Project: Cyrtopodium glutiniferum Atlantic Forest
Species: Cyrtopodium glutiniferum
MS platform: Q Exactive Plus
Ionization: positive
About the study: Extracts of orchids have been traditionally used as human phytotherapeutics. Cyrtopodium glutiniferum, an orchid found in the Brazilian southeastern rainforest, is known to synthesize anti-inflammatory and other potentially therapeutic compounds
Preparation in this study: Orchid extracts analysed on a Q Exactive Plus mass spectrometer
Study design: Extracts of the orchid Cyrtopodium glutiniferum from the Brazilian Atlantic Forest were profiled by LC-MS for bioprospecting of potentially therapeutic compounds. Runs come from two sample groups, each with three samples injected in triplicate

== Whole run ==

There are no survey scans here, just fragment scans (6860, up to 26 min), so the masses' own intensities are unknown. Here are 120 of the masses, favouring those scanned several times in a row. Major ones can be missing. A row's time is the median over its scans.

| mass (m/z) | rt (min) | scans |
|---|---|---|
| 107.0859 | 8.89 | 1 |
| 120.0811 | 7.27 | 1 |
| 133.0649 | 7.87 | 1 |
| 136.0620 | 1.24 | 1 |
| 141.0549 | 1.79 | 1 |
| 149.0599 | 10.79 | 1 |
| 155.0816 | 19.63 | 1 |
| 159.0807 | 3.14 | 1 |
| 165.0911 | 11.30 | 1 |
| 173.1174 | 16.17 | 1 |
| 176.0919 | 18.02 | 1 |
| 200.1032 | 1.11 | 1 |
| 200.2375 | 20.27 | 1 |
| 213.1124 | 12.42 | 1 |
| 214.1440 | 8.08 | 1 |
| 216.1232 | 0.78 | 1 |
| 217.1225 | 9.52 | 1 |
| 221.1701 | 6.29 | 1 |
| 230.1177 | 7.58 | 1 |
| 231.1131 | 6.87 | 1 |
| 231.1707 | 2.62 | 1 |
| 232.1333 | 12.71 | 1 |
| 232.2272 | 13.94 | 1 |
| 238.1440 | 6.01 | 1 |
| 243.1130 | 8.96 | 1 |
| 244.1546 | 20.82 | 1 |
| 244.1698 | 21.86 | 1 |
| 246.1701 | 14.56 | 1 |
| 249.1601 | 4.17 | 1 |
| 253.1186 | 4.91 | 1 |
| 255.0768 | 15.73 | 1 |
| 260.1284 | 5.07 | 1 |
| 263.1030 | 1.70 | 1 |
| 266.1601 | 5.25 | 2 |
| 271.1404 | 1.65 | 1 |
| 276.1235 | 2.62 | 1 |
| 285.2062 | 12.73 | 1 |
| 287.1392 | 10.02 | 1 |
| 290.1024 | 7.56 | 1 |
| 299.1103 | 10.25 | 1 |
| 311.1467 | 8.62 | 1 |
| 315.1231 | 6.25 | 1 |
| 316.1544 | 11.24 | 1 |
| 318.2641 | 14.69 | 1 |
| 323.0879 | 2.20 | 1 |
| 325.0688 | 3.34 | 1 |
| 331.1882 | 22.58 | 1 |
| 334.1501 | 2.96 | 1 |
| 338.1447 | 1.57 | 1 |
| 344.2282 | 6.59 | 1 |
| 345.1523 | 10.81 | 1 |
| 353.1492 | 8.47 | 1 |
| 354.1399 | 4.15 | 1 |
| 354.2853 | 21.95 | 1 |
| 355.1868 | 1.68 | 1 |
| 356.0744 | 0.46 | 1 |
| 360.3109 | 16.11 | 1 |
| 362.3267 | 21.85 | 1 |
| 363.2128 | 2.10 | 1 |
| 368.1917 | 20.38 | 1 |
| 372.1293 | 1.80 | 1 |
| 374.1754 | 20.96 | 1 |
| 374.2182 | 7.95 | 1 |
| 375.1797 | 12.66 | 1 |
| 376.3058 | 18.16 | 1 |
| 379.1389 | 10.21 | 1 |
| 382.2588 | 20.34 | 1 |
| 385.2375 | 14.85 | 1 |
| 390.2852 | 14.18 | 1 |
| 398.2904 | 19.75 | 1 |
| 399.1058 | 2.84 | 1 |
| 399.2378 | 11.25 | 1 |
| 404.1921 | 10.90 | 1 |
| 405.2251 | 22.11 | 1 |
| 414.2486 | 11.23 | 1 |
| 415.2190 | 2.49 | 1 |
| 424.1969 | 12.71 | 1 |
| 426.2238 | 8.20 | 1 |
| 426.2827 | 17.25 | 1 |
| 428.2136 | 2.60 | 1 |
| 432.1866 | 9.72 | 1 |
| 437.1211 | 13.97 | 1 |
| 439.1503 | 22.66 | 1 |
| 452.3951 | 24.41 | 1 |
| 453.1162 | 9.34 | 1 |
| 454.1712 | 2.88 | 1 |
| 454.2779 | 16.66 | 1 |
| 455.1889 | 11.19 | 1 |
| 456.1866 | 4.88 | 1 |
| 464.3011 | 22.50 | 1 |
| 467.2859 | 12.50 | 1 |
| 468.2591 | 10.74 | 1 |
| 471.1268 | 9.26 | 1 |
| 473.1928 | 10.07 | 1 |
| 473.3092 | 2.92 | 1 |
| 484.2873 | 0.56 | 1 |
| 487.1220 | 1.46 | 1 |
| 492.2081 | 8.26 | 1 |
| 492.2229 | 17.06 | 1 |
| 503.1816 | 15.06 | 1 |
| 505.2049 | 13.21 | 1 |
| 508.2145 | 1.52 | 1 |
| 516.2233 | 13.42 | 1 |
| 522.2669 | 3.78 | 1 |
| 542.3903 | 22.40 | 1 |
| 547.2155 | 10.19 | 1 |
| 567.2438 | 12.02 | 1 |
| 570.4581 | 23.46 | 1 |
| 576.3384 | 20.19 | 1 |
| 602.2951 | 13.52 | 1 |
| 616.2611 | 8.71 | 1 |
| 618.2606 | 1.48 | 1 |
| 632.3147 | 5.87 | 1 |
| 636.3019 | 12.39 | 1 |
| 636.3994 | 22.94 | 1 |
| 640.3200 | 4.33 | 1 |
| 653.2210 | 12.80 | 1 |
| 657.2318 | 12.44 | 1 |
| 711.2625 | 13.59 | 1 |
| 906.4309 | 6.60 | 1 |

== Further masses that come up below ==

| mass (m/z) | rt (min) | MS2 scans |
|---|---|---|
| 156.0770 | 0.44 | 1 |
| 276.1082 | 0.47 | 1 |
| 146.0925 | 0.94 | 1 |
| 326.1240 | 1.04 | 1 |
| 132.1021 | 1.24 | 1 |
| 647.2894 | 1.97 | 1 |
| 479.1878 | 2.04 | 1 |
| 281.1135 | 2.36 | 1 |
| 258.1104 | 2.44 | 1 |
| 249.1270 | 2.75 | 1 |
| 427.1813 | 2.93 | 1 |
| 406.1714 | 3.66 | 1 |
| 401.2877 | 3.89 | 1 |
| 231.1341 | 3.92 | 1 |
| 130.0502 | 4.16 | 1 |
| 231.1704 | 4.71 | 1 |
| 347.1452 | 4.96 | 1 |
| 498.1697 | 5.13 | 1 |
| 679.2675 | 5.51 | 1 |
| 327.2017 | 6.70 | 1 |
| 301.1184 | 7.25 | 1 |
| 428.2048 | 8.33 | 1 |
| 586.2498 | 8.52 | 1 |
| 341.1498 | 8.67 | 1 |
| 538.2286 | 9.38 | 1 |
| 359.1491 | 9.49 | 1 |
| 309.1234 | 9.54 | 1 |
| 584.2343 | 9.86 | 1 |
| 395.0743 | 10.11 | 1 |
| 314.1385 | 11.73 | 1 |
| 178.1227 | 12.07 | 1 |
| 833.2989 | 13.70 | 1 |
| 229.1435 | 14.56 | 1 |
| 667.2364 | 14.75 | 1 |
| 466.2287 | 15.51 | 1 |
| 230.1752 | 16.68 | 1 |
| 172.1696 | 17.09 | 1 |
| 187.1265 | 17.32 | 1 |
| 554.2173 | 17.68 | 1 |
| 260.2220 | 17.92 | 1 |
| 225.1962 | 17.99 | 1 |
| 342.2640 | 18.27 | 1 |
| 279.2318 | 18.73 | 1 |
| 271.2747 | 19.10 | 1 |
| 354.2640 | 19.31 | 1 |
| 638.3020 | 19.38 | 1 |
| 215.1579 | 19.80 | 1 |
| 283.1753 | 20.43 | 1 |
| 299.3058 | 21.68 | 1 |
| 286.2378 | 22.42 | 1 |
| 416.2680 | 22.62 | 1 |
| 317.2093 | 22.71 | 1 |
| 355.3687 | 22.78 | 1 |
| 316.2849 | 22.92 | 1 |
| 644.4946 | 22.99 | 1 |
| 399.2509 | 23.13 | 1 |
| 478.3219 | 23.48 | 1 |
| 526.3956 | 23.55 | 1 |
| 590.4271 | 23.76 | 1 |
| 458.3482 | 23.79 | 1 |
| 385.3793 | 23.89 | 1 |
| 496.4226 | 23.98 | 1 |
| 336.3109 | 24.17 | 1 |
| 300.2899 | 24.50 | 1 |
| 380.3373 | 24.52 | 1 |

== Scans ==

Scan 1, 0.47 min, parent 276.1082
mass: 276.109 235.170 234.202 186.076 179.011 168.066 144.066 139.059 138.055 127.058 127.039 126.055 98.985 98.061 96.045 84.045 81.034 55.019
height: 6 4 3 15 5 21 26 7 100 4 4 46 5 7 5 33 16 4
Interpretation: Likely N-Acetylmuramic Acid, CC(=O)NC1C(O)OC(CO)C(O)C1OC(C)C(=O)O or a close isomer (C11H19NO8, [M+H-H2O]+). Estimated probability 0.80. Class: Organooxygen compounds.
Chance of each structure: N-Acetylmuramic Acid, CC(=O)NC1C(O)OC(CO)C(O)C1OC(C)C(=O)O as [M+H-H2O]+, p=0.50 | CC(O)=NC1C2OCC(O2)C(O)C1OC(C)C(=O)O as [M+H]+, p=0.13 | other, p=0.37
Fragment ions: m/z 276.109 precursor | m/z 186.076 C8H12NO4+ loss of C3H6O3 | m/z 168.066 C8H10NO3+ loss of C3H8O4 | m/z 144.066 C6H10NO3+ loss of C5H8O4 | m/z 138.055 C7H8NO2+ loss of C4H10O5 | m/z 126.055 C6H8NO2+ loss of C5H10O5 | m/z 98.061 C5H8NO+ loss of C6H10O6 | m/z 96.045 C5H6NO+ loss of C6H12O6 | m/z 84.045 C4H6NO+ loss of C7H12O6 | m/z 81.034 C5H5O+ loss of C6H13NO6 | m/z 55.019 C3H3O+

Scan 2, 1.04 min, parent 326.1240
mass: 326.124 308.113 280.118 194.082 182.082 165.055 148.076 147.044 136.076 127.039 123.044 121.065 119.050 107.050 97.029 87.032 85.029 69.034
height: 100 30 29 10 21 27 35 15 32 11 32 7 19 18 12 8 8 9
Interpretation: Likely N-Fructosyl tyrosine, O=C(O)C(Cc1ccc(O)cc1)NCC1(O)OC(CO)C(O)C1O or a close isomer (C15H21NO8, [M+H-H2O]+). Estimated probability 0.72. Class: Carboxylic acids and derivatives.
Chance of each structure for C15H21NO8 [M+H-H2O]+: N-Fructosyl tyrosine, O=C(O)C(Cc1ccc(O)cc1)NCC1(O)OC(CO)C(O)C1O, p=0.25 | N-(1-deoxy-fructopyranos-1-yl)-tyrosine betaine, O=C(O)C(Cc1ccc(O)cc1)NCC1(O)OCC(O)C(O)C1O, p=0.12 | O=C(O)C(Cc1ccc(O)cc1)NCC(=O)C(O)C(O)C(O)CO, p=0.08 | O=C(O)C(Cc1ccc(O)cc1)NC1(CO)OC(CO)C(O)C1O, p=0.07 | other, p=0.48
Fragment ions: m/z 326.124 precursor | m/z 308.113 C15H18NO6+ loss of H2O | m/z 280.118 C14H18NO5+ loss of CH2O2 | m/z 194.082 C10H12NO3+ loss of C5H8O4 | m/z 182.082 C9H12NO3+ loss of C6H8O4 | m/z 165.055 C9H9O3+ loss of C6H11NO4 | m/z 148.076 C9H10NO+ loss of C6H10O6 | m/z 147.044 C9H7O2+ loss of C6H13NO5 | m/z 136.076 C8H10NO+ loss of C7H10O6 | m/z 127.039 C6H7O3+ loss of C9H13NO4 | m/z 123.044 C7H7O2+ | m/z 121.065 C8H9O+ | m/z 119.050 C8H7O+ | m/z 107.050 C7H7O+ | m/z 97.029 C5H5O2+ | m/z 85.029 C4H5O2+ | m/z 69.034 C4H5O+

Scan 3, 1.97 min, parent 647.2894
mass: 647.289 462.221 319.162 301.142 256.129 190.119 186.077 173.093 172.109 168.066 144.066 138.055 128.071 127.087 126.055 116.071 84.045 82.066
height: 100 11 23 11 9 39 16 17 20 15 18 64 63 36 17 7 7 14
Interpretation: Likely (NAM)-Aem(NH2), CC(=O)NC1C(O)OC(CO)C(O)C1OC(C)C(=O)NC(C)C(=O)NC(CCC(=O)NC(CCCC(N)C(N)=O)C(=O)O)C(=O)O or a close isomer (C26H44N6O14, [M+H-H2O]+). Estimated probability 0.83. Class: Saccharolipids.
Chance of each structure for C26H44N6O14 [M+H-H2O]+: (NAM)-Aem(NH2), CC(=O)NC1C(O)OC(CO)C(O)C1OC(C)C(=O)NC(C)C(=O)NC(CCC(=O)NC(CCCC(N)C(N)=O)C(=O)O)C(=O)O, p=0.42 | CC(NC(=O)C(C)OC1C(O)C(CO)OC(O)C1CC(N)=O)C(=O)NC(CCC(=O)NC(CCCC(N)C(N)=O)C(=O)O)C(=O)O, p=0.05 | CC(=O)NC(C=O)C(OC(C)C(=O)NC(C)C(=O)NC(CCC(=O)NC(CCCC(N)C(N)=O)C(=O)O)C(=O)O)C(O)C(O)CO, p=0.04 | other, p=0.49
Fragment ions: m/z 647.289 precursor | m/z 319.162 C12H23N4O6+ | m/z 301.142 C14H17N6O2+ | m/z 256.129 C11H18N3O4+ | m/z 190.119 C7H16N3O3+ | m/z 186.077 C8H12NO4+ | m/z 173.093 C7H13N2O3+ | m/z 172.109 C7H14N3O2+ | m/z 168.066 C8H10NO3+ | m/z 144.066 C6H10NO3+ | m/z 138.055 C7H8NO2+ | m/z 128.071 C6H10NO2+ | m/z 127.087 C6H11N2O+ | m/z 126.055 C6H8NO2+ | m/z 116.071 C5H10NO2+ | m/z 84.045 C4H6NO+ | m/z 82.066 C5H8N+

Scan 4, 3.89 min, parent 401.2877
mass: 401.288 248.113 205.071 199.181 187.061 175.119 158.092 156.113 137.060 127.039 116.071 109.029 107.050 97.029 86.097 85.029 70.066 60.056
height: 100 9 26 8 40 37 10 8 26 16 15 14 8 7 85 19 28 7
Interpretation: Likely leucylisoleucylarginine, CCC(C)C(NC(=O)C(N)CC(C)C)C(=O)NC(CCCN=C(N)N)C(=O)O or a close isomer (C18H36N6O4, [M+H]+). Estimated probability 0.87.
Fragment ions: m/z 401.288 precursor | m/z 199.181 C11H23N2O+ | m/z 175.119 C6H15N4O2+ | m/z 158.092 C6H12N3O2+ | m/z 156.113 C7H14N3O+ | m/z 137.060 C8H9O2+ | m/z 127.039 C6H7O3+ | m/z 116.071 C5H10NO2+ | m/z 109.029 C6H5O2+ | m/z 107.050 C7H7O+ | m/z 97.029 C5H5O2+ | m/z 86.097 C5H12N+ | m/z 85.029 C4H5O2+ | m/z 70.066 C4H8N+

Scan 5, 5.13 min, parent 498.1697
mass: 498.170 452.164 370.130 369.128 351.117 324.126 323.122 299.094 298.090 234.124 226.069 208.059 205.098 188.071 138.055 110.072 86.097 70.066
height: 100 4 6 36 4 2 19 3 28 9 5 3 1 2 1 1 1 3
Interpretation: Tentatively (anNAM)-Ae, CC(=O)NC1C2OCC(O2)C(O)C1OC(C)C(=O)NC(C)C(=O)NC(CCC(=O)O)C(=O)O or a related isomer (C19H29N3O11, [M+Na]+). Estimated probability 0.58. Class: Carboxylic acids and derivatives.
Fragment ions: m/z 498.170 precursor | m/z 369.128 C14H22N2NaO8+ loss of C5H7NO3 | m/z 351.117 C14H20N2NaO7+ loss of C5H9NO4 | m/z 323.122 C13H20N2NaO6+ loss of C6H9NO5 | m/z 298.090 C11H17NNaO7+ | m/z 234.124 C12H16N3O2+ | m/z 226.069 C8H13NNaO5+ | m/z 208.059 C8H11NNaO4+ | m/z 188.071 C11H10NO2+ | m/z 70.066 C4H8N+

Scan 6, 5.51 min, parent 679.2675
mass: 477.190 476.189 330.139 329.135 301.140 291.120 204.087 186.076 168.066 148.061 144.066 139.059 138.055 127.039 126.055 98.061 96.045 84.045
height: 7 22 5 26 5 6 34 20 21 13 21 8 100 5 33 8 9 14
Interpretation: Formula C27H42N4O16, ion [M+H]+. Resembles (NAG)(anNAM)-Ae (CC(=O)NC1C(OC2C3COC(O3)C(NC(C)=O)C2OC(C)C(=O)NC(C)C(=O)NC(CCC(=O)O)C(=O)O)OC(CO)C(O)C1O) but not peak for peak; possibly an isomer.
Fragment ions: m/z 329.135 C14H21N2O7+ | m/z 301.140 C13H21N2O6+ | m/z 291.120 C11H19N2O7+ | m/z 204.087 C8H14NO5+ | m/z 186.076 C8H12NO4+ | m/z 168.066 C8H10NO3+ | m/z 148.061 C5H10NO4+ | m/z 144.066 C6H10NO3+ | m/z 138.055 C7H8NO2+ | m/z 126.055 C6H8NO2+ | m/z 98.061 C5H8NO+ | m/z 84.045 C4H6NO+

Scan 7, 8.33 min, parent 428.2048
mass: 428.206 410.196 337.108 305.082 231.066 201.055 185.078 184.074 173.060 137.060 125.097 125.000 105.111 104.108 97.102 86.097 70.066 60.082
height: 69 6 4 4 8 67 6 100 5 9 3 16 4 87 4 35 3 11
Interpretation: Probably LPC 9:1;O2, C17H34NO9P, as [M+H]+. Estimated probability 0.82.
Fragment ions: m/z 428.206 precursor | m/z 410.196 C17H33NO8P+ loss of H2O | m/z 231.066 C13H11O4+ | m/z 201.055 C12H9O3+ | m/z 184.074 C5H15NO4P+ | m/z 173.060 C11H9O2+ | m/z 137.060 C8H9O2+ | m/z 125.000 C2H6O4P+ | m/z 104.108 C5H14NO+ | m/z 97.102 C7H13+ | m/z 86.097 C5H12N+ | m/z 60.082 C3H10N+

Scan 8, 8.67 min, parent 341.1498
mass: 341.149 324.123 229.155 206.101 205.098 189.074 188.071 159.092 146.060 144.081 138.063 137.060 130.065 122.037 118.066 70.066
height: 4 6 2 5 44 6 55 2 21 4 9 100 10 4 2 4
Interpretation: Level 2: C19H20N2O4 | [M+H]+ | COc1cc(CNC(Cc2c[nH]c3ccccc23)C(=O)O)ccc1O.
Fragment ions: m/z 341.149 precursor | m/z 205.098 C11H13N2O2+ (*NC(Cc1c[nH]c2ccccc12)C(=O)O) | m/z 188.071 C11H10NO2+ (*C(Cc1c[nH]c2ccccc12)C(=O)O) | m/z 159.092 C10H11N2+ tryptophan immonium | m/z 146.060 C9H8NO+ loss of C10H13NO3 | m/z 144.081 C10H10N+ loss of C9H11NO4 | m/z 137.060 C8H9O2+ (*Cc1ccc(O)c(OC)c1) | m/z 130.065 C9H8N+ indolylmethyl (quinolinium) | m/z 118.066 C8H8N+ (*c1c[nH]c2ccccc12)

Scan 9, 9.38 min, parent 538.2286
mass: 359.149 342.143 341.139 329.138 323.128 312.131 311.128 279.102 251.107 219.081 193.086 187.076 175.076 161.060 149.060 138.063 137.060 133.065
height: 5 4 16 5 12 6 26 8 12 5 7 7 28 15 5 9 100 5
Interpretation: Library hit: Dehydrodiconiferyl alcohol 4-O-beta-D-glucopyranoside; C26H32O11; [M+NH4]+; COc1cc(C2Oc3c(OC)cc(C=CCO)cc3C2CO)ccc1OC1OC(CO)C(O)C(O)C1O. A positional isomer or stereoisomer could give the same spectrum.
Fragment ions: m/z 359.149 C20H23O6+ loss of C6H13NO5 | m/z 341.139 C20H21O5+ loss of C6H15NO6 | m/z 311.128 C19H19O4+ | m/z 279.102 C18H15O3+ | m/z 251.107 C17H15O2+ | m/z 219.081 C16H11O+ | m/z 193.086 C11H13O3+ | m/z 187.076 C12H11O2+ | m/z 175.076 C11H11O2+ | m/z 161.060 C10H9O2+ | m/z 149.060 C9H9O2+ | m/z 137.060 C8H9O2+ | m/z 133.065 C9H9O+

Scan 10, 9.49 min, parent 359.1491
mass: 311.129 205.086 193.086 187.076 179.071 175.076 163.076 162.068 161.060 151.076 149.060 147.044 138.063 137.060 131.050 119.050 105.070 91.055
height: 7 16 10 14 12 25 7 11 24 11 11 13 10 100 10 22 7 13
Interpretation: [M+H-H2O]+ of C20H24O7; best candidate, uncertain: COc1cc(C(O)C(CO)Oc2ccc(C=CCO)cc2OC)ccc1O. Estimated probability 0.59.
Chance of each structure for C20H24O7 [M+H-H2O]+: COc1cc(C(O)C(CO)Oc2ccc(C=CCO)cc2OC)ccc1O, p=0.59 | other, p=0.41
Fragment ions: m/z 311.129 C19H19O4+ loss of CH4O2 | m/z 205.086 C12H13O3+ loss of C8H10O3 | m/z 193.086 C11H13O3+ loss of C9H10O3 | m/z 187.076 C12H11O2+ loss of C8H12O4 | m/z 179.071 C10H11O3+ loss of C10H12O3 | m/z 175.076 C11H11O2+ loss of C9H12O4 | m/z 163.076 C10H11O2+ loss of C10H12O4 | m/z 162.068 C10H10O2+• | m/z 161.060 C10H9O2+ loss of C10H14O4 | m/z 151.076 C9H11O2+ | m/z 149.060 C9H9O2+ | m/z 147.044 C9H7O2+ | m/z 137.060 C8H9O2+ | m/z 131.050 C9H7O+ | m/z 119.050 C8H7O+ | m/z 105.070 C8H9+ | m/z 91.055 C7H7+

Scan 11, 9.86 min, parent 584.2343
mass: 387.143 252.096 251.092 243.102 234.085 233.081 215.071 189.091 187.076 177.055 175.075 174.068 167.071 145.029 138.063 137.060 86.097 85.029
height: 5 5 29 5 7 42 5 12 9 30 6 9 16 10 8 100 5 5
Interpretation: Tentatively COc1cc(CC2C(=O)OCC2C(O)c2cc(OC)c(OC3OC(CO)C(O)C(O)C3O)c(OC)c2)ccc1O or a related isomer (C27H34O13, [M+NH4]+). Estimated probability 0.51.
Fragment ions: m/z 251.092 C13H15O5+ | m/z 243.102 C15H15O3+ | m/z 233.081 C13H13O4+ | m/z 215.071 C13H11O3+ | m/z 189.091 C12H13O2+ | m/z 187.076 C12H11O2+ | m/z 177.055 C10H9O3+ | m/z 175.075 C11H11O2+ | m/z 167.071 C9H11O3+ | m/z 145.029 C9H5O2+ | m/z 137.060 C8H9O2+ | m/z 85.029 C4H5O2+

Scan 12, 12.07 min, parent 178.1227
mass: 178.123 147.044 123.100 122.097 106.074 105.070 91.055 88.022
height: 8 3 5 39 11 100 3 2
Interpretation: Likely N-Phenethylpropionamide, CCC(=O)NCCc1ccccc1 (C11H15NO, [M+H]+). Estimated probability 0.76.
Chance of each structure for C11H15NO [M+H]+: N-Phenethylpropionamide, CCC(=O)NCCc1ccccc1, p=0.76 | other, p=0.24
Fragment ions: m/z 178.123 precursor | m/z 122.097 C8H12N+ (*NCCc1ccccc1) | m/z 105.070 C8H9+ (*CCc1ccccc1)

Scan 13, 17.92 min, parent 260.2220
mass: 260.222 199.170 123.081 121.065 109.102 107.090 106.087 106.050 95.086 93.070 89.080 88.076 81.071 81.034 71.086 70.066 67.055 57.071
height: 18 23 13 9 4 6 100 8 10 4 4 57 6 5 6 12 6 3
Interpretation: Likely N,N-bis(2-hydroxyethyl)decanamide, CCCCCCCCCC(=O)N(CCO)CCO (C14H29NO3, [M+H]+). Estimated probability 0.75. Class: Fatty Acyls.
Chance of each structure for C14H29NO3 [M+H]+: N,N-bis(2-hydroxyethyl)decanamide, CCCCCCCCCC(=O)N(CCO)CCO, p=0.75 | other, p=0.25
Fragment ions: m/z 260.222 precursor | m/z 199.170 C12H23O2+ loss of C2H7NO | m/z 123.081 C8H11O+ | m/z 121.065 C8H9O+ | m/z 106.087 C4H12NO2+ (*N(CCO)CCO) | m/z 106.050 C3H8NO3+ loss of C11H22 | m/z 95.086 C7H11+ | m/z 88.076 C4H10NO+ loss of C10H20O2 | m/z 81.071 C6H9+ | m/z 81.034 C5H5O+ | m/z 71.086 C5H11+ (*CCCCC) | m/z 70.066 C4H8N+ loss of C10H22O3 | m/z 67.055 C5H7+

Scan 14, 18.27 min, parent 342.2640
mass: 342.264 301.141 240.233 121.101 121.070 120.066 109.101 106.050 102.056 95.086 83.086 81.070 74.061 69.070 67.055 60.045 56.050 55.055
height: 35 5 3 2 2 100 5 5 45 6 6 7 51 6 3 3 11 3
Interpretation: Lipid FA 15:1 amide of threonine (C19H35NO4, [M+H]+), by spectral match. The chain is known only by its carbons and double bonds.
Fragment ions: m/z 342.264 precursor | m/z 121.101 C9H13+ | m/z 120.066 C4H10NO3+ | m/z 109.101 C8H13+ | m/z 102.056 C4H8NO2+ | m/z 95.086 C7H11+ | m/z 83.086 C6H11+ | m/z 81.070 C6H9+ | m/z 74.061 C3H8NO+ | m/z 69.070 C5H9+ | m/z 67.055 C5H7+ | m/z 56.050 C3H6N+ | m/z 55.055 C4H7+

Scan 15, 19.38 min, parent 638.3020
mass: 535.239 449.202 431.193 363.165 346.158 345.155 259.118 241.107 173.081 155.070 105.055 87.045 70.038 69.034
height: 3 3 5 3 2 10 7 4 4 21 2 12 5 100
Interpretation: Likely CC(O)CC(=O)OC(C)CC(=O)OC(C)CC(=O)OC(C)CC(=O)OC(C)CC(=O)OC(C)CC(=O)OC(C)CC(=O)O (C28H44O15, [M+NH4]+). Estimated probability 0.77.
Chance of each structure for C28H44O15 [M+NH4]+: CC(O)CC(=O)OC(C)CC(=O)OC(C)CC(=O)OC(C)CC(=O)OC(C)CC(=O)OC(C)CC(=O)OC(C)CC(=O)O, p=0.77 | other, p=0.23
Fragment ions: m/z 431.193 C20H31O10+ | m/z 345.155 C16H25O8+ | m/z 259.118 C12H19O6+ | m/z 155.070 C8H11O3+ | m/z 87.045 C4H7O2+ | m/z 69.034 C4H5O+

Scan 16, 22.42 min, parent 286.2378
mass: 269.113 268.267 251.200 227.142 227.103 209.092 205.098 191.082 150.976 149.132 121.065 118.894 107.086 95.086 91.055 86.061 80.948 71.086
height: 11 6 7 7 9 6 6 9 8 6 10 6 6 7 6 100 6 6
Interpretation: Tentatively GABA-C12:0, CCCCCCCCCCCC(=O)NCCCC(=O)O or a related isomer (C16H31NO3, [M+H]+). Estimated probability 0.58. Class: Carboxylic acids and derivatives.
Chance of each structure for C16H31NO3 [M+H]+: GABA-C12:0, CCCCCCCCCCCC(=O)NCCCC(=O)O, p=0.21 | other, p=0.79
Fragment ions: m/z 121.065 C8H9O+ | m/z 107.086 C8H11+ | m/z 95.086 C7H11+ loss of C9H21NO3 | m/z 91.055 C7H7+ | m/z 86.061 C4H8NO+ | m/z 71.086 C5H11+

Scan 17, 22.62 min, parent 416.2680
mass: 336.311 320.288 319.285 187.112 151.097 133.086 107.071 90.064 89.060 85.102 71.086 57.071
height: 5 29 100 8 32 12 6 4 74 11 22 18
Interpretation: Tentatively 2-[2-(2-dodecoxyethoxy)ethoxy]ethyl hydrogen sulfate, CCCCCCCCCCCCOCCOCCOCCOS(=O)(=O)O or a related isomer (C18H38O7S, [M+NH4]+). Estimated probability 0.68. Class: Organic sulfuric acids and derivatives.
Fragment ions: m/z 319.285 C18H39O4+ loss of H3NO3S | m/z 187.112 C13H15O+ | m/z 151.097 C6H15O4+ | m/z 133.086 C6H13O3+ | m/z 107.071 C4H11O3+ | m/z 89.060 C4H9O2+ | m/z 85.102 C6H13+ | m/z 71.086 C5H11+ | m/z 57.071 C4H9+

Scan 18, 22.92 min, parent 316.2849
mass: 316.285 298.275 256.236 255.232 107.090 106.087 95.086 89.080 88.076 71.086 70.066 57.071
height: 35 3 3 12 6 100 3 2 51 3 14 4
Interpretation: Tentatively N,N-bis(2-hydroxyethyl)tetradecanamide, CCCCCCCCCCCCCC(=O)N(CCO)CCO or a related isomer (C18H37NO3, [M+H]+). Estimated probability 0.61. Class: Fatty Acyls.
Fragment ions: m/z 316.285 precursor | m/z 255.232 C16H31O2+ loss of C2H7NO | m/z 106.087 C4H12NO2+ | m/z 88.076 C4H10NO+ | m/z 70.066 C4H8N+

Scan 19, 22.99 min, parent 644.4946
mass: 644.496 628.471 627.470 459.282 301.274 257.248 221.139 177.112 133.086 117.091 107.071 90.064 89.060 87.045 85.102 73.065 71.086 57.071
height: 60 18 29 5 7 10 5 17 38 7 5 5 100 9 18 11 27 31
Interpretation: Tentatively CCCCCCCCCCCCOCCOCCOCCOCCOCCOCCOCCOCCOCCOCCO or a related isomer (C32H66O11, [M+NH4]+). Estimated probability 0.52.
Fragment ions: m/z 644.496 precursor | m/z 627.470 C32H67O11+ loss of NH3 | m/z 459.282 C20H43O11+ loss of C12H27N | m/z 301.274 C18H37O3+ | m/z 257.248 C16H33O2+ | m/z 221.139 C10H21O5+ | m/z 177.112 C8H17O4+ | m/z 133.086 C6H13O3+ | m/z 117.091 C6H13O2+ | m/z 107.071 C4H11O3+ | m/z 89.060 C4H9O2+ | m/z 87.045 C4H7O2+ | m/z 85.102 C6H13+ | m/z 73.065 C4H9O+ | m/z 71.086 C5H11+ | m/z 57.071 C4H9+

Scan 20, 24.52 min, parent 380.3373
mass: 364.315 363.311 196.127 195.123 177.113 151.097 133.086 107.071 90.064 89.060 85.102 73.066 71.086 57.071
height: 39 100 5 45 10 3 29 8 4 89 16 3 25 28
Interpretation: 3,6,9,12-Tetraoxatetracosan-1-ol, CCCCCCCCCCCCOCCOCCOCCOCCO or a close isomer (C20H42O5, [M+NH4]+). Estimated probability 0.96. Class: Organooxygen compounds.
Chance of each structure for C20H42O5 [M+NH4]+: 3,6,9,12-Tetraoxatetracosan-1-ol, CCCCCCCCCCCCOCCOCCOCCOCCO, p=0.38 | 2-[2-[2-[2-(9-methylundecoxy)ethoxy]ethoxy]ethoxy]ethanol, CCC(C)CCCCCCCCOCCOCCOCCOCCO, p=0.03 | 2-[2-[2-[2-(10-methylundecoxy)ethoxy]ethoxy]ethoxy]ethanol, CC(C)CCCCCCCCCOCCOCCOCCOCCO, p=0.03 | other, p=0.56
Fragment ions: m/z 363.311 C20H43O5+ loss of NH3 | m/z 195.123 C8H19O5+ loss of C12H27N | m/z 107.071 C4H11O3+ | m/z 85.102 C6H13+ | m/z 71.086 C5H11+ | m/z 57.071 C4H9+

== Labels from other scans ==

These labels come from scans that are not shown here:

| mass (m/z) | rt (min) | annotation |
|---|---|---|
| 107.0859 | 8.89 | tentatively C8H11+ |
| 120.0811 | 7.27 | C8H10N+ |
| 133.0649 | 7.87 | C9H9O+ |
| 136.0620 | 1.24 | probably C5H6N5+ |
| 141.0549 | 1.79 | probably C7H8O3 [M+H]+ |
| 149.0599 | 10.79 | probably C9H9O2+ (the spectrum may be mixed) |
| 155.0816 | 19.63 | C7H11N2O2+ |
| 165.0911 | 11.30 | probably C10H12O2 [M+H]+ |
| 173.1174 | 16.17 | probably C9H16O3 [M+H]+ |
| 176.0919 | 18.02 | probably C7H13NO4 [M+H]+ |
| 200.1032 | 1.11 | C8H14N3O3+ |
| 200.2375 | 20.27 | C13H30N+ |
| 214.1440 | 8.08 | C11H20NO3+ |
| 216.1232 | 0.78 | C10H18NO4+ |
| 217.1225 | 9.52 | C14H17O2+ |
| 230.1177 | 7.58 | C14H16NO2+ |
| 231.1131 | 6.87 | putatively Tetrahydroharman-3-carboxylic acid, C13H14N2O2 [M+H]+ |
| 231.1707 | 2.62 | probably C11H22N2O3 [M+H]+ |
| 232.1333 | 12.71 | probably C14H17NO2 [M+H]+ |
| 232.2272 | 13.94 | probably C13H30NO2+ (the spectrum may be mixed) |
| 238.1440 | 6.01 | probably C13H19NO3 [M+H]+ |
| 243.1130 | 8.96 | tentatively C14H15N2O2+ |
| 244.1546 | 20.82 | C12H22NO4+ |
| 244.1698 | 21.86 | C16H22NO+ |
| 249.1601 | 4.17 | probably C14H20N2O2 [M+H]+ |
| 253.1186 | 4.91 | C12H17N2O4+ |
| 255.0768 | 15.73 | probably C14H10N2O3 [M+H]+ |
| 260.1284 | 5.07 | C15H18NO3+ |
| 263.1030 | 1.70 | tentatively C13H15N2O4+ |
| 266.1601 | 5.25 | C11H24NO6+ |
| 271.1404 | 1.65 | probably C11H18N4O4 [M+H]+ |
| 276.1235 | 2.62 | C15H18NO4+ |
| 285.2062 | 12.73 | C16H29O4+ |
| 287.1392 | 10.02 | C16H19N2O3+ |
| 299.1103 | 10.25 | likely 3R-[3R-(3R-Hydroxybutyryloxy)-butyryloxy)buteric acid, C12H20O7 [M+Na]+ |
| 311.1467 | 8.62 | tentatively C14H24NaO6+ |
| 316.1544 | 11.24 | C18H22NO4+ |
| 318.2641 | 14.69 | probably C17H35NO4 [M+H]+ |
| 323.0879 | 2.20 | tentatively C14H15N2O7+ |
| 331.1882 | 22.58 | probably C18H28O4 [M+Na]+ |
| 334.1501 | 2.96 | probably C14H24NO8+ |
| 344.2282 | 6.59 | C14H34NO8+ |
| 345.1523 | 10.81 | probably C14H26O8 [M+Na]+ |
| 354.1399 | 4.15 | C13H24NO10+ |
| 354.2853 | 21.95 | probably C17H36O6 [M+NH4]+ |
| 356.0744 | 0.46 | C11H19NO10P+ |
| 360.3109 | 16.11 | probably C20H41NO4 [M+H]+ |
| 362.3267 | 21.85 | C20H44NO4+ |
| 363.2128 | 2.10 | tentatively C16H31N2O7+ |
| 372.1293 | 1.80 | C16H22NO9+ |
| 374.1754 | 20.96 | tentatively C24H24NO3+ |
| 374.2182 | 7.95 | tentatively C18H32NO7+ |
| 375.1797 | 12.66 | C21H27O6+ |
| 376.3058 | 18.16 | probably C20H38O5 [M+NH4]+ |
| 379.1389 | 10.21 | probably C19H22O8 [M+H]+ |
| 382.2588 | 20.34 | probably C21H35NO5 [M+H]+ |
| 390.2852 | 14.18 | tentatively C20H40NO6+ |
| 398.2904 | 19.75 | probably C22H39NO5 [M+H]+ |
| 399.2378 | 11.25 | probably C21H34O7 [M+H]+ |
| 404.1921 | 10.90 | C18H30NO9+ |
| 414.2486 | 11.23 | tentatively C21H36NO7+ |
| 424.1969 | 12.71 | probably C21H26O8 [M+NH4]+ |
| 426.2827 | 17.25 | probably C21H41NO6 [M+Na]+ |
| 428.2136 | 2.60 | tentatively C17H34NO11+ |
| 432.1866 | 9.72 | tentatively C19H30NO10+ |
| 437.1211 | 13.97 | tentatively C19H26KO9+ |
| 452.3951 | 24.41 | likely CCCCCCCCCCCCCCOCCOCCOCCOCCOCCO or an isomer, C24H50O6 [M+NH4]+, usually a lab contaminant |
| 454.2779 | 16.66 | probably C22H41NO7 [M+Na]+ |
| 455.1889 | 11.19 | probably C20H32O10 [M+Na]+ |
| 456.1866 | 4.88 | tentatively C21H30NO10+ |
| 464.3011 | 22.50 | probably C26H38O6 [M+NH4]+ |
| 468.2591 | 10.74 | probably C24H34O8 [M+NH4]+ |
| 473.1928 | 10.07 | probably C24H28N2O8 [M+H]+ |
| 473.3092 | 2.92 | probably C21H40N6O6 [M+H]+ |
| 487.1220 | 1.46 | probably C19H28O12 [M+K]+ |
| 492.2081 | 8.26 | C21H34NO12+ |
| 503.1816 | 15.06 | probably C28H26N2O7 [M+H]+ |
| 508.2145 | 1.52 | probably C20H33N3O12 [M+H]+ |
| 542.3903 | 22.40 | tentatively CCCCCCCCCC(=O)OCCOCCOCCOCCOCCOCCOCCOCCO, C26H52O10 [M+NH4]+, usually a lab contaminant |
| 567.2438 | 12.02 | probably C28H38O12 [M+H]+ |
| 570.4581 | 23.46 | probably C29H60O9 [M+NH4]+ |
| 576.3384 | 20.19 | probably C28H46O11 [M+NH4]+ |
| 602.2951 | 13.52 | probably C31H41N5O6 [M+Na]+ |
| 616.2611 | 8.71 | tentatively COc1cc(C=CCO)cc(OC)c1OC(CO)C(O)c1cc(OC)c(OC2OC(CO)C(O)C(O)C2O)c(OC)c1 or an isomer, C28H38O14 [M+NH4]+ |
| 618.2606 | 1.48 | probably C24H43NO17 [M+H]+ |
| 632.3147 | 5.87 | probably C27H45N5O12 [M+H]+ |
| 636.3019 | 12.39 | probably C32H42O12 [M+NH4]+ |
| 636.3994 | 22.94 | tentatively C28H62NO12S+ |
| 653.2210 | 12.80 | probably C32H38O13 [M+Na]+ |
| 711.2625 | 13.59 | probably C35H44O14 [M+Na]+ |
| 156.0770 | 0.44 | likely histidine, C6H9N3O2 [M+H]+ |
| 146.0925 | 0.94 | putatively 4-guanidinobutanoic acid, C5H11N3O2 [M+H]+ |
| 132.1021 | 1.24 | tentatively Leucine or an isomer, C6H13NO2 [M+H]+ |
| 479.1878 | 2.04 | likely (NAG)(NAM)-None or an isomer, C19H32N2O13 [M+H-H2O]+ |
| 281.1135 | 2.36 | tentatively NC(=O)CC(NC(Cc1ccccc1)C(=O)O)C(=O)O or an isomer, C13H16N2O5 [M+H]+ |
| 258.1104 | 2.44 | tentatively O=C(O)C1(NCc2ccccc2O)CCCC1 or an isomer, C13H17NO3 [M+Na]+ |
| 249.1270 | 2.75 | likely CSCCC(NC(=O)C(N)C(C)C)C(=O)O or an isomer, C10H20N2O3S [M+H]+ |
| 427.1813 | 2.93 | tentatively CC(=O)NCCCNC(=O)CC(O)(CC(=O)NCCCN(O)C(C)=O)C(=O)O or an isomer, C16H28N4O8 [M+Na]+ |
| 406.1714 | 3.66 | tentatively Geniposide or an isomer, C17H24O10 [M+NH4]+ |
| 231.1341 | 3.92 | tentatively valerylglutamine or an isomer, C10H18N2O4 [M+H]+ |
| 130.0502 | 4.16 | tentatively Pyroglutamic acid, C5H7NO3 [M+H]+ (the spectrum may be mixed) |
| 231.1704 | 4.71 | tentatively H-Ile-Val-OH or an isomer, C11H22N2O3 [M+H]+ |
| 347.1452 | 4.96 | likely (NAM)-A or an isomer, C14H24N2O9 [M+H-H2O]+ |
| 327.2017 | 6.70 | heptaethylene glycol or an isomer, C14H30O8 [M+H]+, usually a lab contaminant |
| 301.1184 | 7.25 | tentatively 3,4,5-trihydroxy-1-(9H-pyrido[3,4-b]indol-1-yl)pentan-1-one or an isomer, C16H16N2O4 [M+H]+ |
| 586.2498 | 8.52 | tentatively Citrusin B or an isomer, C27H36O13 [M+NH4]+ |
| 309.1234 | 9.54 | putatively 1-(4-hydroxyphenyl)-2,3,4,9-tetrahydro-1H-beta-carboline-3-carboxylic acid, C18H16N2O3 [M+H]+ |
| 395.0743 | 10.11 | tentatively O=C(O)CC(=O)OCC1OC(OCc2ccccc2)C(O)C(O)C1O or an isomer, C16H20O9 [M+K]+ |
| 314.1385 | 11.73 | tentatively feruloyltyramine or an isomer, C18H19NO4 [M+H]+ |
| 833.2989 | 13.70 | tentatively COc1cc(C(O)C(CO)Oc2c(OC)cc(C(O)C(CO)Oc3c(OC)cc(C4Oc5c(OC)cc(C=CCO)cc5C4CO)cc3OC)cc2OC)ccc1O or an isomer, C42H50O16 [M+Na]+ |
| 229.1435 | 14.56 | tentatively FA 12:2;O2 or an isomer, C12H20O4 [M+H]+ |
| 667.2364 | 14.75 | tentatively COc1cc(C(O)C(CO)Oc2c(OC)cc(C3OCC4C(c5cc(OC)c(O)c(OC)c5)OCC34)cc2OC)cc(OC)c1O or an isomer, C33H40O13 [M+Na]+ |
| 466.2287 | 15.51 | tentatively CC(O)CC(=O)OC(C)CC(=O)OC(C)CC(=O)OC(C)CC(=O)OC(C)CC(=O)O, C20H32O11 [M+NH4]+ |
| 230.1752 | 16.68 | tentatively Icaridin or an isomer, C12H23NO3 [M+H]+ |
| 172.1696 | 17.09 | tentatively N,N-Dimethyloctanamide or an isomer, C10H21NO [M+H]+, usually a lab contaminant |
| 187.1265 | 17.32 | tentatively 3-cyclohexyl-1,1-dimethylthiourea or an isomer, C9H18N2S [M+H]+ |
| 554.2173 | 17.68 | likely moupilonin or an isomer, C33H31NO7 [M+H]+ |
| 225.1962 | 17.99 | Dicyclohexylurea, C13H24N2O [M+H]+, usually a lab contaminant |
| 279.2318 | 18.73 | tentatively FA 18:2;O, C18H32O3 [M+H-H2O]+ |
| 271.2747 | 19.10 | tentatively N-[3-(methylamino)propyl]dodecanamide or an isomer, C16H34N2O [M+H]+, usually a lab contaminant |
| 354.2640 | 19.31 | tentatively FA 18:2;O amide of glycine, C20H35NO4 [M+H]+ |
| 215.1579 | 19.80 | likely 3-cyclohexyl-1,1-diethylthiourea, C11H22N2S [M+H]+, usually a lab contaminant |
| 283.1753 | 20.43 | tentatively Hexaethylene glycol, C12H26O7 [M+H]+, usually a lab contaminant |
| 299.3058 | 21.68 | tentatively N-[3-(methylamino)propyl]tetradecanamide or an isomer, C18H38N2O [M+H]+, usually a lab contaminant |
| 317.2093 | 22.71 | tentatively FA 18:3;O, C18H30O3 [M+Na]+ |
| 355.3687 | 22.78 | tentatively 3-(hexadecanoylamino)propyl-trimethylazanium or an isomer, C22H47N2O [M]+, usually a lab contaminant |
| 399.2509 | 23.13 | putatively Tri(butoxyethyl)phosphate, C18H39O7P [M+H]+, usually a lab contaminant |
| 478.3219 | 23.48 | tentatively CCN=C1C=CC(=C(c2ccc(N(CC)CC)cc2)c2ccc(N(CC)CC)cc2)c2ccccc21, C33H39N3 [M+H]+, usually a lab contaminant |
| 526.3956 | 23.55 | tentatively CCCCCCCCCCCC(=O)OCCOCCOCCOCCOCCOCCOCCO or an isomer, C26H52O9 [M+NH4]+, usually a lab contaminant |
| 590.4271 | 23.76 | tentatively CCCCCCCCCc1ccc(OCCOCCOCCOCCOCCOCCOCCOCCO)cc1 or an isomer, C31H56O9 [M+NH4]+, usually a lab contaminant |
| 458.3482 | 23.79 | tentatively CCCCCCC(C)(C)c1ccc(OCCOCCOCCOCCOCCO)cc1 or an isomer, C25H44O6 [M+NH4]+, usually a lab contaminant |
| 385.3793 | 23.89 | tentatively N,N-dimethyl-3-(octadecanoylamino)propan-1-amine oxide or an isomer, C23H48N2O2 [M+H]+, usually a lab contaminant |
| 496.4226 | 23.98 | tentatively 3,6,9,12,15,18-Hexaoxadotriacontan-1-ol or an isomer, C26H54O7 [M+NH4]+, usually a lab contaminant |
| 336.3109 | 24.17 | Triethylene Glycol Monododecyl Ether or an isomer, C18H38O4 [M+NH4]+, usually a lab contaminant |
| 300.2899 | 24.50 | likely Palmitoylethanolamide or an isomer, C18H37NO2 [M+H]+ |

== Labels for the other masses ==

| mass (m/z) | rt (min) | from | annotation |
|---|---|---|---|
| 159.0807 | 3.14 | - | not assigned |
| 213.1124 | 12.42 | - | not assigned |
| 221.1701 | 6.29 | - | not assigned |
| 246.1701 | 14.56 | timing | probably [M+NH4]+ of the molecule that gives 229.1435 (tentatively FA 12:2;O2 or an isomer) |
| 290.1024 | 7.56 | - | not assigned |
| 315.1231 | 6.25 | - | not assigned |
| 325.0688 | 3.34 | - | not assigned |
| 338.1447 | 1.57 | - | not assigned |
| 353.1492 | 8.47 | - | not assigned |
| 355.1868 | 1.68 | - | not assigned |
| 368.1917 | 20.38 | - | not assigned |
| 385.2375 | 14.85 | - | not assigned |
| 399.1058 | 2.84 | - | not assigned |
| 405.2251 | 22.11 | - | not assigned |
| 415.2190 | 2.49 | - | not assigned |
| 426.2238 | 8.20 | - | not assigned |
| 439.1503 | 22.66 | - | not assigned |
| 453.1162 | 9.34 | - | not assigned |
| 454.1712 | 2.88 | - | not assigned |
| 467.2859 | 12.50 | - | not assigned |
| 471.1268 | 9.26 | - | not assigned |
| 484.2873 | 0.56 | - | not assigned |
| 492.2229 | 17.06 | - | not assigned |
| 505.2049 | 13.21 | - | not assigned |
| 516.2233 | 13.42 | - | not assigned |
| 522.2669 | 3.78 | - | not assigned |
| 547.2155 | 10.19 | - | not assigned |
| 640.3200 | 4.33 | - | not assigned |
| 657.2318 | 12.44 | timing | probably [M+K]+ of the molecule that gives 636.3019 (C32H42O12) |
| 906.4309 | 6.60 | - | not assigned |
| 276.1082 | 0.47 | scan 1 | likely N-Acetylmuramic Acid or an isomer, C11H19NO8 [M+H-H2O]+ |
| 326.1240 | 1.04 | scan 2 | likely N-Fructosyl tyrosine or an isomer, C15H21NO8 [M+H-H2O]+ |
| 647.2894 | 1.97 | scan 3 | likely (NAM)-Aem(NH2) or an isomer, C26H44N6O14 [M+H-H2O]+ |
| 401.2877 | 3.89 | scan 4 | likely leucylisoleucylarginine or an isomer, C18H36N6O4 [M+H]+ |
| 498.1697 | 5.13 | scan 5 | tentatively (anNAM)-Ae or an isomer, C19H29N3O11 [M+Na]+ |
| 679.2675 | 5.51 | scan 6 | tentatively (NAG)(anNAM)-Ae or an isomer, C27H42N4O16 [M+H]+ |
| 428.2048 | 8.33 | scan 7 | likely LPC 9:1;O2, C17H34NO9P [M+H]+ |
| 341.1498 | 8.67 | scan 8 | putatively COc1cc(CNC(Cc2c[nH]c3ccccc23)C(=O)O)ccc1O, C19H20N2O4 [M+H]+ |
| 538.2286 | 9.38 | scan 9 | putatively Dehydrodiconiferyl alcohol 4-O-beta-D-glucopyranoside or an isomer, C26H32O11 [M+NH4]+ |
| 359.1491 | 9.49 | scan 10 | tentatively COc1cc(C(O)C(CO)Oc2ccc(C=CCO)cc2OC)ccc1O, C20H24O7 [M+H-H2O]+ |
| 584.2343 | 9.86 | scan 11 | tentatively COc1cc(CC2C(=O)OCC2C(O)c2cc(OC)c(OC3OC(CO)C(O)C(O)C3O)c(OC)c2)ccc1O or an isomer, C27H34O13 [M+NH4]+ |
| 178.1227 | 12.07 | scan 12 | likely N-Phenethylpropionamide, C11H15NO [M+H]+ |
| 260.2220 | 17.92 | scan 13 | likely N,N-bis(2-hydroxyethyl)decanamide, C14H29NO3 [M+H]+, usually a lab contaminant |
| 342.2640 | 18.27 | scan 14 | putatively FA 15:1 amide of threonine, C19H35NO4 [M+H]+ |
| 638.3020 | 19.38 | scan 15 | likely CC(O)CC(=O)OC(C)CC(=O)OC(C)CC(=O)OC(C)CC(=O)OC(C)CC(=O)OC(C)CC(=O)OC(C)CC(=O)O, C28H44O15 [M+NH4]+, usually a lab contaminant |
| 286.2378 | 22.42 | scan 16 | tentatively GABA-C12:0 or an isomer, C16H31NO3 [M+H]+ |
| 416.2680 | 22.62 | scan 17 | tentatively 2-[2-(2-dodecoxyethoxy)ethoxy]ethyl hydrogen sulfate or an isomer, C18H38O7S [M+NH4]+, usually a lab contaminant |
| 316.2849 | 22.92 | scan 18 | tentatively N,N-bis(2-hydroxyethyl)tetradecanamide or an isomer, C18H37NO3 [M+H]+, usually a lab contaminant |
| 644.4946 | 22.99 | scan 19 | tentatively CCCCCCCCCCCCOCCOCCOCCOCCOCCOCCOCCOCCOCCOCCO or an isomer, C32H66O11 [M+NH4]+, usually a lab contaminant |
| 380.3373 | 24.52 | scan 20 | 3,6,9,12-Tetraoxatetracosan-1-ol or an isomer, C20H42O5 [M+NH4]+, usually a lab contaminant |

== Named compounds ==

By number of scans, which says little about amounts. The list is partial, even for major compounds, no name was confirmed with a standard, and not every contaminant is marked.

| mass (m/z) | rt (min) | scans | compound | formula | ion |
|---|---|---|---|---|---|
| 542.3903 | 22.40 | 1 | tentatively CCCCCCCCCC(=O)OCCOCCOCCOCCOCCOCCOCCOCCO, usually a lab contaminant | C26H52O10 | [M+NH4]+ |
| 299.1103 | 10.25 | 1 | likely 3R-[3R-(3R-Hydroxybutyryloxy)-butyryloxy)buteric acid | C12H20O7 | [M+Na]+ |
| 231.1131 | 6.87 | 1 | putatively Tetrahydroharman-3-carboxylic acid | C13H14N2O2 | [M+H]+ |
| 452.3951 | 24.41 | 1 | likely CCCCCCCCCCCCCCOCCOCCOCCOCCOCCO or an isomer, usually a lab contaminant | C24H50O6 | [M+NH4]+ |
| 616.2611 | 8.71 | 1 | tentatively COc1cc(C=CCO)cc(OC)c1OC(CO)C(O)c1cc(OC)c(OC2OC(CO)C(O)C(O)C2O)c(OC)c1 or an isomer | C28H38O14 | [M+NH4]+ |
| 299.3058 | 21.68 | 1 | tentatively N-[3-(methylamino)propyl]tetradecanamide or an isomer, usually a lab contaminant | C18H38N2O | [M+H]+ |
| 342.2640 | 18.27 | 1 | putatively FA 15:1 amide of threonine | C19H35NO4 | [M+H]+ |
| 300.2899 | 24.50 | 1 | likely Palmitoylethanolamide or an isomer | C18H37NO2 | [M+H]+ |
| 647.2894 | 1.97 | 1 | likely (NAM)-Aem(NH2) or an isomer | C26H44N6O14 | [M+H-H2O]+ |
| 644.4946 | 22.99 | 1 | tentatively CCCCCCCCCCCCOCCOCCOCCOCCOCCOCCOCCOCCOCCOCCO or an isomer, usually a lab contaminant | C32H66O11 | [M+NH4]+ |
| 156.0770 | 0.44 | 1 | likely histidine | C6H9N3O2 | [M+H]+ |
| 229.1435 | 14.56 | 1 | tentatively FA 12:2;O2 or an isomer | C12H20O4 | [M+H]+ |
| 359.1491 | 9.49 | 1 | tentatively COc1cc(C(O)C(CO)Oc2ccc(C=CCO)cc2OC)ccc1O | C20H24O7 | [M+H-H2O]+ |
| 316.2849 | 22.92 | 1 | tentatively N,N-bis(2-hydroxyethyl)tetradecanamide or an isomer, usually a lab contaminant | C18H37NO3 | [M+H]+ |
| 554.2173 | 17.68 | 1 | likely moupilonin or an isomer | C33H31NO7 | [M+H]+ |
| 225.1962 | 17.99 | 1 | Dicyclohexylurea, usually a lab contaminant | C13H24N2O | [M+H]+ |
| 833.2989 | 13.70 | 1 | tentatively COc1cc(C(O)C(CO)Oc2c(OC)cc(C(O)C(CO)Oc3c(OC)cc(C4Oc5c(OC)cc(C=CCO)cc5C4CO)cc3OC)cc2OC)ccc1O or an isomer | C42H50O16 | [M+Na]+ |
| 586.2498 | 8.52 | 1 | tentatively Citrusin B or an isomer | C27H36O13 | [M+NH4]+ |
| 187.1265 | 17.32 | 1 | tentatively 3-cyclohexyl-1,1-dimethylthiourea or an isomer | C9H18N2S | [M+H]+ |
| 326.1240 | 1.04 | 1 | likely N-Fructosyl tyrosine or an isomer | C15H21NO8 | [M+H-H2O]+ |
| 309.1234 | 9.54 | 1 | putatively 1-(4-hydroxyphenyl)-2,3,4,9-tetrahydro-1H-beta-carboline-3-carboxylic acid | C18H16N2O3 | [M+H]+ |
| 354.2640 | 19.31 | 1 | tentatively FA 18:2;O amide of glycine | C20H35NO4 | [M+H]+ |
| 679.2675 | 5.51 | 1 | tentatively (NAG)(anNAM)-Ae or an isomer | C27H42N4O16 | [M+H]+ |
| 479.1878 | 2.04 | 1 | likely (NAG)(NAM)-None or an isomer | C19H32N2O13 | [M+H-H2O]+ |
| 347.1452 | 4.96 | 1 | likely (NAM)-A or an isomer | C14H24N2O9 | [M+H-H2O]+ |
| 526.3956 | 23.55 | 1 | tentatively CCCCCCCCCCCC(=O)OCCOCCOCCOCCOCCOCCOCCO or an isomer, usually a lab contaminant | C26H52O9 | [M+NH4]+ |
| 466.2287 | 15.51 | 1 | tentatively CC(O)CC(=O)OC(C)CC(=O)OC(C)CC(=O)OC(C)CC(=O)OC(C)CC(=O)O | C20H32O11 | [M+NH4]+ |
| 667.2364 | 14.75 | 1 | tentatively COc1cc(C(O)C(CO)Oc2c(OC)cc(C3OCC4C(c5cc(OC)c(O)c(OC)c5)OCC34)cc2OC)cc(OC)c1O or an isomer | C33H40O13 | [M+Na]+ |
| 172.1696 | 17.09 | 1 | tentatively N,N-Dimethyloctanamide or an isomer, usually a lab contaminant | C10H21NO | [M+H]+ |
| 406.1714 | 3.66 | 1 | tentatively Geniposide or an isomer | C17H24O10 | [M+NH4]+ |
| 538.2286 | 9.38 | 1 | putatively Dehydrodiconiferyl alcohol 4-O-beta-D-glucopyranoside or an isomer | C26H32O11 | [M+NH4]+ |
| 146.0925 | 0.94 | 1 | putatively 4-guanidinobutanoic acid | C5H11N3O2 | [M+H]+ |
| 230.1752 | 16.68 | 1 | tentatively Icaridin or an isomer | C12H23NO3 | [M+H]+ |
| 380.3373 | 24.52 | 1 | 3,6,9,12-Tetraoxatetracosan-1-ol or an isomer, usually a lab contaminant | C20H42O5 | [M+NH4]+ |
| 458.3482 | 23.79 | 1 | tentatively CCCCCCC(C)(C)c1ccc(OCCOCCOCCOCCOCCO)cc1 or an isomer, usually a lab contaminant | C25H44O6 | [M+NH4]+ |
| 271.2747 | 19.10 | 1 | tentatively N-[3-(methylamino)propyl]dodecanamide or an isomer, usually a lab contaminant | C16H34N2O | [M+H]+ |
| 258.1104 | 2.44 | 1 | tentatively O=C(O)C1(NCc2ccccc2O)CCCC1 or an isomer | C13H17NO3 | [M+Na]+ |
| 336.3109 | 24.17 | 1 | Triethylene Glycol Monododecyl Ether or an isomer, usually a lab contaminant | C18H38O4 | [M+NH4]+ |
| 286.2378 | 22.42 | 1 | tentatively GABA-C12:0 or an isomer | C16H31NO3 | [M+H]+ |
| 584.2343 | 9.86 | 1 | tentatively COc1cc(CC2C(=O)OCC2C(O)c2cc(OC)c(OC3OC(CO)C(O)C(O)C3O)c(OC)c2)ccc1O or an isomer | C27H34O13 | [M+NH4]+ |
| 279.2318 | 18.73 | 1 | tentatively FA 18:2;O | C18H32O3 | [M+H-H2O]+ |
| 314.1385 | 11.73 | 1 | tentatively feruloyltyramine or an isomer | C18H19NO4 | [M+H]+ |
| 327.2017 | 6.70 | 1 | heptaethylene glycol or an isomer, usually a lab contaminant | C14H30O8 | [M+H]+ |
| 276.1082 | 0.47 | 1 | likely N-Acetylmuramic Acid or an isomer | C11H19NO8 | [M+H-H2O]+ |
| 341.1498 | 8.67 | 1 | putatively COc1cc(CNC(Cc2c[nH]c3ccccc23)C(=O)O)ccc1O | C19H20N2O4 | [M+H]+ |
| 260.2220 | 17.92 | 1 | likely N,N-bis(2-hydroxyethyl)decanamide, usually a lab contaminant | C14H29NO3 | [M+H]+ |
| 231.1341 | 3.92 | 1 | tentatively valerylglutamine or an isomer | C10H18N2O4 | [M+H]+ |
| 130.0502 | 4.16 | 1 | tentatively Pyroglutamic acid (the spectrum may be mixed) | C5H7NO3 | [M+H]+ |
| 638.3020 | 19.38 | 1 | likely CC(O)CC(=O)OC(C)CC(=O)OC(C)CC(=O)OC(C)CC(=O)OC(C)CC(=O)OC(C)CC(=O)OC(C)CC(=O)O, usually a lab contaminant | C28H44O15 | [M+NH4]+ |
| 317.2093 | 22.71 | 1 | tentatively FA 18:3;O | C18H30O3 | [M+Na]+ |
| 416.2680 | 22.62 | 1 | tentatively 2-[2-(2-dodecoxyethoxy)ethoxy]ethyl hydrogen sulfate or an isomer, usually a lab contaminant | C18H38O7S | [M+NH4]+ |
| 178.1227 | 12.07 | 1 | likely N-Phenethylpropionamide | C11H15NO | [M+H]+ |
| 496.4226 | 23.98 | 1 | tentatively 3,6,9,12,15,18-Hexaoxadotriacontan-1-ol or an isomer, usually a lab contaminant | C26H54O7 | [M+NH4]+ |
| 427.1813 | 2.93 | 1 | tentatively CC(=O)NCCCNC(=O)CC(O)(CC(=O)NCCCN(O)C(C)=O)C(=O)O or an isomer | C16H28N4O8 | [M+Na]+ |
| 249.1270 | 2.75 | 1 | likely CSCCC(NC(=O)C(N)C(C)C)C(=O)O or an isomer | C10H20N2O3S | [M+H]+ |
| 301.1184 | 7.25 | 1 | tentatively 3,4,5-trihydroxy-1-(9H-pyrido[3,4-b]indol-1-yl)pentan-1-one or an isomer | C16H16N2O4 | [M+H]+ |
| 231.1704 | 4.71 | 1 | tentatively H-Ile-Val-OH or an isomer | C11H22N2O3 | [M+H]+ |
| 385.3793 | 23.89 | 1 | tentatively N,N-dimethyl-3-(octadecanoylamino)propan-1-amine oxide or an isomer, usually a lab contaminant | C23H48N2O2 | [M+H]+ |
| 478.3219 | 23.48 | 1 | tentatively CCN=C1C=CC(=C(c2ccc(N(CC)CC)cc2)c2ccc(N(CC)CC)cc2)c2ccccc21, usually a lab contaminant | C33H39N3 | [M+H]+ |
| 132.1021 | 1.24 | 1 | tentatively Leucine or an isomer | C6H13NO2 | [M+H]+ |
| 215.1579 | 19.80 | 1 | likely 3-cyclohexyl-1,1-diethylthiourea, usually a lab contaminant | C11H22N2S | [M+H]+ |
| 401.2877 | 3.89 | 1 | likely leucylisoleucylarginine or an isomer | C18H36N6O4 | [M+H]+ |
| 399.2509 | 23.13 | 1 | putatively Tri(butoxyethyl)phosphate, usually a lab contaminant | C18H39O7P | [M+H]+ |
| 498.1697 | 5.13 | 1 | tentatively (anNAM)-Ae or an isomer | C19H29N3O11 | [M+Na]+ |
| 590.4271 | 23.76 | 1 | tentatively CCCCCCCCCc1ccc(OCCOCCOCCOCCOCCOCCOCCOCCO)cc1 or an isomer, usually a lab contaminant | C31H56O9 | [M+NH4]+ |
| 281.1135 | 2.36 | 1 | tentatively NC(=O)CC(NC(Cc1ccccc1)C(=O)O)C(=O)O or an isomer | C13H16N2O5 | [M+H]+ |
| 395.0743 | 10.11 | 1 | tentatively O=C(O)CC(=O)OCC1OC(OCc2ccccc2)C(O)C(O)C1O or an isomer | C16H20O9 | [M+K]+ |
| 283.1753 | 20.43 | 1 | tentatively Hexaethylene glycol, usually a lab contaminant | C12H26O7 | [M+H]+ |
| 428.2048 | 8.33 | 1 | likely LPC 9:1;O2 | C17H34NO9P | [M+H]+ |
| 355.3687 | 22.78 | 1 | tentatively 3-(hexadecanoylamino)propyl-trimethylazanium or an isomer, usually a lab contaminant | C22H47N2O | [M]+ |